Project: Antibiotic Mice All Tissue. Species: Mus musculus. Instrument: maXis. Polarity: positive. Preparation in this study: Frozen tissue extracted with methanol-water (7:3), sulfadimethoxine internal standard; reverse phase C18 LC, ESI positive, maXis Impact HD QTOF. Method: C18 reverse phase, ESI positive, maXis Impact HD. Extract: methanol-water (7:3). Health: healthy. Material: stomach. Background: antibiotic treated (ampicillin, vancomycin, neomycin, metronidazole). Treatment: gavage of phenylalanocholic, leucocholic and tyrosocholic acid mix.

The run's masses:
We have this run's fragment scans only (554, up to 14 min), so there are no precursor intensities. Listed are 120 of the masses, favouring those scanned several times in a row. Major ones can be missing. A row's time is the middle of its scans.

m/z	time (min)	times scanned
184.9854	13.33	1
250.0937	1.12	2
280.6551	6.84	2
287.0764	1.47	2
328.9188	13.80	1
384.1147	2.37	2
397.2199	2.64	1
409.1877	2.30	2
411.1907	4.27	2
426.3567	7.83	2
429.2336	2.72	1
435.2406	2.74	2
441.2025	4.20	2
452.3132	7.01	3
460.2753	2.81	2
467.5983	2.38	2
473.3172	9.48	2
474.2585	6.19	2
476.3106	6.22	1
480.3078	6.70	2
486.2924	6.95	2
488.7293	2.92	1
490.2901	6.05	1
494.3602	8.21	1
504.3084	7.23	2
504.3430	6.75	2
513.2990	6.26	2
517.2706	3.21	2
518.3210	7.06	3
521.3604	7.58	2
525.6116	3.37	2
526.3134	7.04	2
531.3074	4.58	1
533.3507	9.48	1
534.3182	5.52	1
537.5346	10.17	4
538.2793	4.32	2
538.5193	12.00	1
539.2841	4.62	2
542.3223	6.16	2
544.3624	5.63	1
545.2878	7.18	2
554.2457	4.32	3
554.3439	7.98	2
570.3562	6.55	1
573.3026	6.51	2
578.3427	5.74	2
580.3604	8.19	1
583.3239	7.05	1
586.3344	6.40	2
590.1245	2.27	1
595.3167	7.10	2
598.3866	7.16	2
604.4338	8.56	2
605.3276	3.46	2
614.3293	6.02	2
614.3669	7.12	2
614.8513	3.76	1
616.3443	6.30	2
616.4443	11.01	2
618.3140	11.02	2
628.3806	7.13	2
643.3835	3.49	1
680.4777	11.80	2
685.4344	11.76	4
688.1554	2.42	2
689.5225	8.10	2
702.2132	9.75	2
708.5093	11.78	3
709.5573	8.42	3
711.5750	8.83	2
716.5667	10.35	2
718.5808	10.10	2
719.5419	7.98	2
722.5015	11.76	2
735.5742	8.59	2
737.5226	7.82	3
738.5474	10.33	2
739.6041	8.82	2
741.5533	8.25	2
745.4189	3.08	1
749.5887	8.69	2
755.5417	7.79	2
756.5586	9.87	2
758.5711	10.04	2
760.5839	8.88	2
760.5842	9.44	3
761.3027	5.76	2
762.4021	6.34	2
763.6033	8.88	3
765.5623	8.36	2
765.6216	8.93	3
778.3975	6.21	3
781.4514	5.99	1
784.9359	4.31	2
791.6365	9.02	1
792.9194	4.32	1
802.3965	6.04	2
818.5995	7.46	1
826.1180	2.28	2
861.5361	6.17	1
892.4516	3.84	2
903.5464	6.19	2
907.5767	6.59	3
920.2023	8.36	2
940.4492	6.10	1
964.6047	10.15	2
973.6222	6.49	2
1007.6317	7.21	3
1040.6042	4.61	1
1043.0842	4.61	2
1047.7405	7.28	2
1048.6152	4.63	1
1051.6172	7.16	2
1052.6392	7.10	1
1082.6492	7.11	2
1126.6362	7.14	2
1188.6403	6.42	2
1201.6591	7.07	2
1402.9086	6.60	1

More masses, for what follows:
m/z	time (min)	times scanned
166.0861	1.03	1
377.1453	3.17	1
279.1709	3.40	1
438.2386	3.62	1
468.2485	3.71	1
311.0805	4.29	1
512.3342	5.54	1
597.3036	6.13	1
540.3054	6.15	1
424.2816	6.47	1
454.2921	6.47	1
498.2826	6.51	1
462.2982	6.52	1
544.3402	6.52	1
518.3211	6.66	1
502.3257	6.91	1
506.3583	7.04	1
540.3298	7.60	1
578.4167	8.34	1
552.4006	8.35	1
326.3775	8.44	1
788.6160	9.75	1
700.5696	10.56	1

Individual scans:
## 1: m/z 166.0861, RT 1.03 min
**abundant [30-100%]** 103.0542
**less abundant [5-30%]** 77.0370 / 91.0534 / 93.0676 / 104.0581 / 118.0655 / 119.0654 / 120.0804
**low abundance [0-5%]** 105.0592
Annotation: [M+H]+ of C9H11NO2; a weak lead is Phenylalanine, NC(Cc1ccccc1)C(=O)O or something close to it. A better scan would help confirm this. (p = 0.50).
Structure candidates for C9H11NO2 [M+H]+, most likely first: 0.29 Phenylalanine, NC(Cc1ccccc1)C(=O)O | 0.71 not listed

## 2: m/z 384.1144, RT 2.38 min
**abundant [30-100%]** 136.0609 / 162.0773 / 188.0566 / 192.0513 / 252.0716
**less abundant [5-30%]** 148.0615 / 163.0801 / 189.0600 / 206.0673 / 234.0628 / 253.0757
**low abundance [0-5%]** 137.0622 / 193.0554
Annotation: [M+H]+, C14H17N5O8, O=C(O)CC(Nc1ncnc2c1ncn2C1OC(CO)C(O)C1O)C(=O)O, S-N6-succinyladenosine [level 2]

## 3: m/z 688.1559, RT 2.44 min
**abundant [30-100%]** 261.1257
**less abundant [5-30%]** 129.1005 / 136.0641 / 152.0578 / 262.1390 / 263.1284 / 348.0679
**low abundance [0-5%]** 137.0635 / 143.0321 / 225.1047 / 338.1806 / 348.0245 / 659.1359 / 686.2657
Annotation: [M+H]+ of C21H35N7O13P2S: 3'-Dephosphocoenzyme A, CC(C)(COP(=O)(O)OP(=O)(O)OCC1OC(n2cnc3c(N)ncnc32)C(O)C1O)C(O)C(=O)NCCC(=O)NCCS. (p = 1.00).
Structure candidates for C21H35N7O13P2S [M+H]+, most likely first: 1.00 3'-Dephosphocoenzyme A, CC(C)(COP(=O)(O)OP(=O)(O)OCC1OC(n2cnc3c(N)ncnc32)C(O)C1O)C(O)C(=O)NCCC(=O)NCCS | 0.00 not listed

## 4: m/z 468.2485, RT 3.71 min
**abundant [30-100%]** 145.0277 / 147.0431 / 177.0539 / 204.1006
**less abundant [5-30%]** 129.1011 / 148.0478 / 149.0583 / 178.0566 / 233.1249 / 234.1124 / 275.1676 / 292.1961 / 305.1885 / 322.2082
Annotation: [M+H]+ of C26H33N3O5; a weak lead is COc1cc(C=CC(=O)NCCCCNCCCNC(=O)C=Cc2ccc(O)cc2)ccc1O or something close to it. (p = 0.52).
Structure candidates for C26H33N3O5 [M+H]+, most likely first: 0.06 COc1cc(C=CC(=O)NCCCCNCCCNC(=O)C=Cc2ccc(O)cc2)ccc1O | 0.05 COc1cc(C=CC(=O)NCCCNCCCCNC(=O)C=Cc2ccc(O)cc2)ccc1O | 0.04 COc1cc(C=CC(=O)N(CCCCN)CCCNC(=O)C=Cc2ccc(O)cc2)ccc1O | 0.04 COc1cc(C=CC(=O)N(CCCN)CCCCNC(=O)C=Cc2ccc(O)cc2)ccc1O | 0.03 COc1cc(C=CC(=O)NCCCN(CCCCN)C(=O)C=Cc2ccc(O)cc2)ccc1O | 0.78 not listed

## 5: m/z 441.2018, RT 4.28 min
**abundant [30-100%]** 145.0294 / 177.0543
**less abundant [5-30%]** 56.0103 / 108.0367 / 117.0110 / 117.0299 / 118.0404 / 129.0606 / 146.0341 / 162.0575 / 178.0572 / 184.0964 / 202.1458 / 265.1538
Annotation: Likely Diferuloyl putrescine, COc1cc(C=CC(=O)NCCCCNC(=O)C=Cc2ccc(O)c(OC)c2)ccc1O (C24H28N2O6, [M+H]+).

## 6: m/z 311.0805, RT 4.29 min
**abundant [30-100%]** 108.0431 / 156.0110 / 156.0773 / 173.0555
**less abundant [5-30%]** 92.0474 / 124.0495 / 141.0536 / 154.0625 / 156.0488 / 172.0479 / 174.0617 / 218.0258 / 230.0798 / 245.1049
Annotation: [M+H]+ of C12H14N4O4S. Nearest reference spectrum Sulfadimethoxine, COc1cc(NS(=O)(=O)c2ccc(N)cc2)nc(OC)n1; the fit is partial, so an isomer is as likely. The spectrum does not separate it from Sulfadoxine (COc1ncnc(NS(=O)(=O)c2ccc(N)cc2)c1OC).

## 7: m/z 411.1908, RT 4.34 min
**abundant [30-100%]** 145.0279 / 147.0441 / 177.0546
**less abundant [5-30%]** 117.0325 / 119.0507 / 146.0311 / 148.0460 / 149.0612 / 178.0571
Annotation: Likely COc1cc(C=CC(=O)NCCCCNC(=O)C=Cc2ccc(O)cc2)ccc1O (C23H26N2O5, [M+H]+). (p = 0.79).
Structure candidates for C23H26N2O5 [M+H]+, most likely first: 0.79 COc1cc(C=CC(=O)NCCCCNC(=O)C=Cc2ccc(O)cc2)ccc1O | 0.21 not listed

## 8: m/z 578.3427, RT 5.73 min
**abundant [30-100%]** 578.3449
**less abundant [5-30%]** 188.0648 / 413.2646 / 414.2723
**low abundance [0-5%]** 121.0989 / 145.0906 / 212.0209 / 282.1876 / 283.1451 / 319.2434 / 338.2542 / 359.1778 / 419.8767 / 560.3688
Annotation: Likely Phe-CA, CC(CCC(=O)NC(Cc1ccccc1)C(=O)O)C1CCC2C3C(O)CC4CC(O)CCC4(C)C3CC(O)C12C (C33H49NO6, [M+Na]+). (p = 0.70) Likely class: Steroids and steroid derivatives. This ion alone may not settle the call.

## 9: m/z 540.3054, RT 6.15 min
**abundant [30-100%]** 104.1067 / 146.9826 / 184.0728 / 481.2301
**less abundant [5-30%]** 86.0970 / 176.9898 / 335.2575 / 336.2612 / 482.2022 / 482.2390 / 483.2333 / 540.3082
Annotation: Probably LPC 18:3, C26H48NO7P, as [M+Na]+. (p = 0.88)

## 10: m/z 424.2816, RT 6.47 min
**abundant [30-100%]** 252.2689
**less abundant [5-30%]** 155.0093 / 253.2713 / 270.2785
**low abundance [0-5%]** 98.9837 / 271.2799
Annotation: Probably LPE O-15:1, C20H42NO6P, as [M+H]+. (p = 0.90)

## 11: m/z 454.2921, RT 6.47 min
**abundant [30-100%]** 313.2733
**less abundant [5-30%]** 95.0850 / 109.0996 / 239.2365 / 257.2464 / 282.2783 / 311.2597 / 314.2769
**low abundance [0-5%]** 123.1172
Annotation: lysophosphatidylethanolamine; LPE 16:0; C21H44NO7P; [M+H]+.

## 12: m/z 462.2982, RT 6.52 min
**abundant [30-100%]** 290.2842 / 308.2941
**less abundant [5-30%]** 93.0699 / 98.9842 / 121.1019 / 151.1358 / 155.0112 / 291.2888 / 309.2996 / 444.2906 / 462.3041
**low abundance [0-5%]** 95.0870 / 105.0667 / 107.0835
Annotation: Probably LPE O-18:3, C23H44NO6P, as [M+H]+. (p = 0.85)

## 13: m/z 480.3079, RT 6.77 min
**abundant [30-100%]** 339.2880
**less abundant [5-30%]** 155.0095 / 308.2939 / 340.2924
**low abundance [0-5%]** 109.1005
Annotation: Fragments are those of a lysophosphatidylethanolamine. Mass fits LPE 18:1, C23H46NO7P, as [M+H]+.

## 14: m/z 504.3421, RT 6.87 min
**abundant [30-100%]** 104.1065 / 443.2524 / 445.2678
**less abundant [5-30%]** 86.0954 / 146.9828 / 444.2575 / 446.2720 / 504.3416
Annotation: A weak lead: LPC O-16:0, C24H52NO6P, [M+Na]+. (p = 0.62)

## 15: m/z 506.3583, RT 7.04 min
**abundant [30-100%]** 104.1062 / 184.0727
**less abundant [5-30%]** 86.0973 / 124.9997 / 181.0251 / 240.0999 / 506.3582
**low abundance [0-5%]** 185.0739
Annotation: A weak lead: LPC O-18:2, C26H52NO6P, [M+H]+. (p = 0.51)

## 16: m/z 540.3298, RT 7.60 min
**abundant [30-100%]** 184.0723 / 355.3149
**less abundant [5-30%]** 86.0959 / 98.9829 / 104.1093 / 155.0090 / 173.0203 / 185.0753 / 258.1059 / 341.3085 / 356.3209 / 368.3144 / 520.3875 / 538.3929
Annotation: A weak lead: LPS 19:0, C25H50NO9P, [M+H]+. A better scan would help confirm this. (p = 0.70)

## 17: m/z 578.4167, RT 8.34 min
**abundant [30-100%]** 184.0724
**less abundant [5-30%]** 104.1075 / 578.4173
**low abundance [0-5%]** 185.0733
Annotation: Fragments are those of a lysophosphatidylcholine. Mass fits LPC 22:1, C30H60NO7P, as [M+H]+.

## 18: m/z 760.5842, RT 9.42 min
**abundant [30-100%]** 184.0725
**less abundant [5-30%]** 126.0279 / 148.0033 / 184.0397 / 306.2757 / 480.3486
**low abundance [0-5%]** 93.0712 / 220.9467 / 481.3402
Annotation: Lipid: PC 34:1 (C42H82NO8P, [M+H]+). Sum composition; the individual chains are not resolved.

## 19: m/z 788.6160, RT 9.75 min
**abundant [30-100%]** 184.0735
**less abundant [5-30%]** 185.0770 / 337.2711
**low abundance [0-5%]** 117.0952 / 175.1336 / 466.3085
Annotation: [M+H]+ of PC 36:1, C44H86NO8P (rule-based lipid annotation).

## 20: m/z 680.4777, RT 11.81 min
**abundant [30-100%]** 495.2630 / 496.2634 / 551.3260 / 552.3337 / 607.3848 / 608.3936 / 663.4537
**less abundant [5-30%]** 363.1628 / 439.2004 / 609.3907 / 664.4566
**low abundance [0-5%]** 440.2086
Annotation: Likely Tris(2,4-di-tert-butylphenyl)phosphate, CC(C)(C)c1ccc(OP(=O)(Oc2ccc(C(C)(C)C)cc2C(C)(C)C)Oc2ccc(C(C)(C)C)cc2C(C)(C)C)c(C(C)(C)C)c1 (C42H63O4P, [M+NH4]+). (p = 0.80). Likely class: Organic phosphoric acids and derivatives.
Structure candidates for C42H63O4P [M+NH4]+, most likely first: 0.80 Tris(2,4-di-tert-butylphenyl)phosphate, CC(C)(C)c1ccc(OP(=O)(Oc2ccc(C(C)(C)C)cc2C(C)(C)C)Oc2ccc(C(C)(C)C)cc2C(C)(C)C)c(C(C)(C)C)c1 | 0.20 not listed

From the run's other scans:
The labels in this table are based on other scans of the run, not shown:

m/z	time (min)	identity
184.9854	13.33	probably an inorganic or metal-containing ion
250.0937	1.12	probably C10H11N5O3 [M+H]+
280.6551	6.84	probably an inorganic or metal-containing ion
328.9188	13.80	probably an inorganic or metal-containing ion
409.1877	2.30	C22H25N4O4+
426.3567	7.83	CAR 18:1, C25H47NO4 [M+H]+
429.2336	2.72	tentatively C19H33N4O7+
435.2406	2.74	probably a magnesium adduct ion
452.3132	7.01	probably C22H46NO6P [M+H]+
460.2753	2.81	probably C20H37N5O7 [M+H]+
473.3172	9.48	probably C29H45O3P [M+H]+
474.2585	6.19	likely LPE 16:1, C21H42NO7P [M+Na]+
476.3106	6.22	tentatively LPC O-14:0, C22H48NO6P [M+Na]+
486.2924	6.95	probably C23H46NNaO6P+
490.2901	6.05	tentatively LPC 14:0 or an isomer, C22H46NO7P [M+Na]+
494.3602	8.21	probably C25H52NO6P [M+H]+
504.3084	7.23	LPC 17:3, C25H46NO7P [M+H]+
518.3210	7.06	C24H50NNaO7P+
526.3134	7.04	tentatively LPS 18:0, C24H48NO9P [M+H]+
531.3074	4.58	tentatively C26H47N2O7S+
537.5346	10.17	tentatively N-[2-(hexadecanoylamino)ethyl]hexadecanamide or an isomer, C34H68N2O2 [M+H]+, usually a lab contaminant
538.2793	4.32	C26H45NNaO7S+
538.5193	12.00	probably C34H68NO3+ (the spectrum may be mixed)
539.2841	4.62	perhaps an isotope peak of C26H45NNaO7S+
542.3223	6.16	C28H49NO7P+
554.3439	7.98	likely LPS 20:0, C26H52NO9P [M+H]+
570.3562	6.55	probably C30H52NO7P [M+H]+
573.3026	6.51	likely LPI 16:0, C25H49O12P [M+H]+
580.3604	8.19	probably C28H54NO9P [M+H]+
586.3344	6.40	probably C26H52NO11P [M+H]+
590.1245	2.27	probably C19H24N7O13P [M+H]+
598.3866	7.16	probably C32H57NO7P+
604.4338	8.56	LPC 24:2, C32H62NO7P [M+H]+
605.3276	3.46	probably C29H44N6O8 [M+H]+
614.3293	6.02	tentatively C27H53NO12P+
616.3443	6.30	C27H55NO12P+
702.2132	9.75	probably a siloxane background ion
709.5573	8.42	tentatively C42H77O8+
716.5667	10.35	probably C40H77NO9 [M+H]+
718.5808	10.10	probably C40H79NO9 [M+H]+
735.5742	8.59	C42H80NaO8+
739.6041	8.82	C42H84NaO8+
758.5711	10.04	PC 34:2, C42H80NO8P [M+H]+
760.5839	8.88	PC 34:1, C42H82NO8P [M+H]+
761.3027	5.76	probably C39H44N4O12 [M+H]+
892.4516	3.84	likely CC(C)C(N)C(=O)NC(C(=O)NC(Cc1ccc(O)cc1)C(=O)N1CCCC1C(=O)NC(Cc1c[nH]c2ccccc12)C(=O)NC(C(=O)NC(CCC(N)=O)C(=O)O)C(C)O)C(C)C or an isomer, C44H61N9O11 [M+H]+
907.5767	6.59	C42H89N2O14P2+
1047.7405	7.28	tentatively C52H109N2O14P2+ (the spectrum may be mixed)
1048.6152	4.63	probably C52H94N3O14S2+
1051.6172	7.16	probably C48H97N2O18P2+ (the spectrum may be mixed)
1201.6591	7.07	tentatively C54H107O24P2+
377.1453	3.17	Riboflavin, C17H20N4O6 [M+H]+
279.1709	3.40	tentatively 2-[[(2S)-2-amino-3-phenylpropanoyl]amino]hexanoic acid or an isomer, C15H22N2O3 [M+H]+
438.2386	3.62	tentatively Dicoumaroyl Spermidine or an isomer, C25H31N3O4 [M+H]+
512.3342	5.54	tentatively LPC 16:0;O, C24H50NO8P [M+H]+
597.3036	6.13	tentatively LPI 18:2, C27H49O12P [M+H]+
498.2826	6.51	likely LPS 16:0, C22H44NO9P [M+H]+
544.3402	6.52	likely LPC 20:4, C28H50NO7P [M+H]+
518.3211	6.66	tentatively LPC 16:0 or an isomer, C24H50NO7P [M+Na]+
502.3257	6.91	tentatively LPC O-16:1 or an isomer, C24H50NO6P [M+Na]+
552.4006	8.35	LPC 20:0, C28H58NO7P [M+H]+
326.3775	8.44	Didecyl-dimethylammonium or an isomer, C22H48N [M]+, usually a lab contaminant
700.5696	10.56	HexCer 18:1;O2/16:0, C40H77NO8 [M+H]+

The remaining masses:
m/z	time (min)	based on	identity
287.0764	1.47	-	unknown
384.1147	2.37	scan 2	putatively S-N6-succinyladenosine, C14H17N5O8 [M+H]+
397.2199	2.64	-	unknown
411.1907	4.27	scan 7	likely COc1cc(C=CC(=O)NCCCCNC(=O)C=Cc2ccc(O)cc2)ccc1O, C23H26N2O5 [M+H]+
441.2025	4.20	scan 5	likely Diferuloyl putrescine, C24H28N2O6 [M+H]+
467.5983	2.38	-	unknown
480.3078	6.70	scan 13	LPE 18:1, C23H46NO7P [M+H]+
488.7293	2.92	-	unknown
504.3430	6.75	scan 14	tentatively LPC O-16:0, C24H52NO6P [M+Na]+
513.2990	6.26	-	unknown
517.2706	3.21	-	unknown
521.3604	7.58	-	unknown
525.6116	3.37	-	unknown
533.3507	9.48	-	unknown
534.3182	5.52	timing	probably [M+Na]+ of the molecule that gives 512.3342 (tentatively LPC 16:0;O)
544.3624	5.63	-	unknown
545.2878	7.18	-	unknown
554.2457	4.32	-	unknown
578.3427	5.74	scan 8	likely Phe-CA, C33H49NO6 [M+Na]+
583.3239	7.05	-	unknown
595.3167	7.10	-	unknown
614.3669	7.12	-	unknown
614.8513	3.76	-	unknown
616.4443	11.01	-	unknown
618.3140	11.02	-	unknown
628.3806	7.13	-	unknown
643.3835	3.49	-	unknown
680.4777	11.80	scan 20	likely Tris(2,4-di-tert-butylphenyl)phosphate, C42H63O4P [M+NH4]+, usually a lab contaminant
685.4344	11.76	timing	probably [M+Na]+ of the molecule that gives 680.4777 (likely Tris(2,4-di-tert-butylphenyl)phosphate), usually a lab contaminant
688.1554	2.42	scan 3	3'-Dephosphocoenzyme A, C21H35N7O13P2S [M+H]+
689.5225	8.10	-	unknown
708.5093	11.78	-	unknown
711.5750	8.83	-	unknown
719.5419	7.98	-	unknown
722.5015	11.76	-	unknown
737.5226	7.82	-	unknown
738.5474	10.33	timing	probably [M+Na]+ of the molecule that gives 716.5667 (C40H77NO9)
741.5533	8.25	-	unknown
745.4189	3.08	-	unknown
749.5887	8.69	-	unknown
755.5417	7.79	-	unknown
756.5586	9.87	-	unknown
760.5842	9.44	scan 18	PC 34:1, C42H82NO8P [M+H]+
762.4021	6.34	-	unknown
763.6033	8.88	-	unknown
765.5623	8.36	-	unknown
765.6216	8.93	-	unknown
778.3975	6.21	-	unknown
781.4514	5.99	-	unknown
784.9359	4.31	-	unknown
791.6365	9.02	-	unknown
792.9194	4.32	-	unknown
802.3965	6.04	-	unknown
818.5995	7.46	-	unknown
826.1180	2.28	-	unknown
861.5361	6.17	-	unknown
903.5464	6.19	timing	probably [2M+H]+ of the molecule that gives 474.2585 (likely LPE 16:1)
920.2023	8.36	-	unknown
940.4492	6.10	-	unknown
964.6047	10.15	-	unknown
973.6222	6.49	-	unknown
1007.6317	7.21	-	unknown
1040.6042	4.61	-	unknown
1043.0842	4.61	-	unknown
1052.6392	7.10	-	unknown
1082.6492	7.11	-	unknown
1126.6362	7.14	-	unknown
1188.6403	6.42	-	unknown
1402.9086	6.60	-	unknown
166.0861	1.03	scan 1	tentatively Phenylalanine or an isomer, C9H11NO2 [M+H]+
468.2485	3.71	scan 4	tentatively COc1cc(C=CC(=O)NCCCCNCCCNC(=O)C=Cc2ccc(O)cc2)ccc1O or an isomer, C26H33N3O5 [M+H]+
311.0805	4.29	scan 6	tentatively Sulfadimethoxine or an isomer, C12H14N4O4S [M+H]+, often an added standard
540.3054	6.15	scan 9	likely LPC 18:3, C26H48NO7P [M+Na]+
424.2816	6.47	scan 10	likely LPE O-15:1, C20H42NO6P [M+H]+
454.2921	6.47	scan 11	LPE 16:0, C21H44NO7P [M+H]+
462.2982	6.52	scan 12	likely LPE O-18:3, C23H44NO6P [M+H]+
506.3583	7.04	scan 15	tentatively LPC O-18:2, C26H52NO6P [M+H]+
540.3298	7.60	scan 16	tentatively LPS 19:0, C25H50NO9P [M+H]+
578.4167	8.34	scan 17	LPC 22:1, C30H60NO7P [M+H]+
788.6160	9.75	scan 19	PC 36:1, C44H86NO8P [M+H]+

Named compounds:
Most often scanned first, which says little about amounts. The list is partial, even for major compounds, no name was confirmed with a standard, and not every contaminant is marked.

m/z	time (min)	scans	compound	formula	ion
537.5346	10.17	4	tentatively N-[2-(hexadecanoylamino)ethyl]hexadecanamide or an isomer, usually a lab contaminant	C34H68N2O2	[M+H]+
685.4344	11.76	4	likely Tris(2,4-di-tert-butylphenyl)phosphate, usually a lab contaminant	C42H63O4P	probably [M+Na]+
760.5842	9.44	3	PC 34:1	C42H82NO8P	[M+H]+
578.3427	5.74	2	likely Phe-CA	C33H49NO6	[M+Na]+
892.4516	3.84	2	likely CC(C)C(N)C(=O)NC(C(=O)NC(Cc1ccc(O)cc1)C(=O)N1CCCC1C(=O)NC(Cc1c[nH]c2ccccc12)C(=O)NC(C(=O)NC(CCC(N)=O)C(=O)O)C(C)O)C(C)C or an isomer	C44H61N9O11	[M+H]+
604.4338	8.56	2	LPC 24:2	C32H62NO7P	[M+H]+
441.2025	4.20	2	likely Diferuloyl putrescine	C24H28N2O6	[M+H]+
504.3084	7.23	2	LPC 17:3	C25H46NO7P	[M+H]+
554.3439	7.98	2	likely LPS 20:0	C26H52NO9P	[M+H]+
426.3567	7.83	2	CAR 18:1	C25H47NO4	[M+H]+
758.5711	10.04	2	PC 34:2	C42H80NO8P	[M+H]+
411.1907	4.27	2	likely COc1cc(C=CC(=O)NCCCCNC(=O)C=Cc2ccc(O)cc2)ccc1O	C23H26N2O5	[M+H]+
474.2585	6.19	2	likely LPE 16:1	C21H42NO7P	[M+Na]+
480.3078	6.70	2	LPE 18:1	C23H46NO7P	[M+H]+
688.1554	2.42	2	3'-Dephosphocoenzyme A	C21H35N7O13P2S	[M+H]+
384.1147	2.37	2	putatively S-N6-succinyladenosine	C14H17N5O8	[M+H]+
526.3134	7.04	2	tentatively LPS 18:0	C24H48NO9P	[M+H]+
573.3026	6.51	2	likely LPI 16:0	C25H49O12P	[M+H]+
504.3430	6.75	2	tentatively LPC O-16:0	C24H52NO6P	[M+Na]+
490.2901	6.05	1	tentatively LPC 14:0 or an isomer	C22H46NO7P	[M+Na]+
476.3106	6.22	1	tentatively LPC O-14:0	C22H48NO6P	[M+Na]+
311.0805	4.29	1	tentatively Sulfadimethoxine or an isomer, often an added standard	C12H14N4O4S	[M+H]+
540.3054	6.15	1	likely LPC 18:3	C26H48NO7P	[M+Na]+
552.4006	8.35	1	LPC 20:0	C28H58NO7P	[M+H]+
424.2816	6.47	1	likely LPE O-15:1	C20H42NO6P	[M+H]+
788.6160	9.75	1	PC 36:1	C44H86NO8P	[M+H]+
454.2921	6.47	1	LPE 16:0	C21H44NO7P	[M+H]+
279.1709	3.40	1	tentatively 2-[[(2S)-2-amino-3-phenylpropanoyl]amino]hexanoic acid or an isomer	C15H22N2O3	[M+H]+
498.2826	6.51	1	likely LPS 16:0	C22H44NO9P	[M+H]+
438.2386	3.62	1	tentatively Dicoumaroyl Spermidine or an isomer	C25H31N3O4	[M+H]+
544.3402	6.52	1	likely LPC 20:4	C28H50NO7P	[M+H]+
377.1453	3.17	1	Riboflavin	C17H20N4O6	[M+H]+
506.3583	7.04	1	tentatively LPC O-18:2	C26H52NO6P	[M+H]+
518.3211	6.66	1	tentatively LPC 16:0 or an isomer	C24H50NO7P	[M+Na]+
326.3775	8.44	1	Didecyl-dimethylammonium or an isomer, usually a lab contaminant	C22H48N	[M]+
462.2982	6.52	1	likely LPE O-18:3	C23H44NO6P	[M+H]+
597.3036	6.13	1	tentatively LPI 18:2	C27H49O12P	[M+H]+
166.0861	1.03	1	tentatively Phenylalanine or an isomer	C9H11NO2	[M+H]+
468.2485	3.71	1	tentatively COc1cc(C=CC(=O)NCCCCNCCCNC(=O)C=Cc2ccc(O)cc2)ccc1O or an isomer	C26H33N3O5	[M+H]+
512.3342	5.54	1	tentatively LPC 16:0;O	C24H50NO8P	[M+H]+
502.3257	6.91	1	tentatively LPC O-16:1 or an isomer	C24H50NO6P	[M+Na]+
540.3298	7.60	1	tentatively LPS 19:0	C25H50NO9P	[M+H]+
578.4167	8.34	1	LPC 22:1	C30H60NO7P	[M+H]+
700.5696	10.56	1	HexCer 18:1;O2/16:0	C40H77NO8	[M+H]+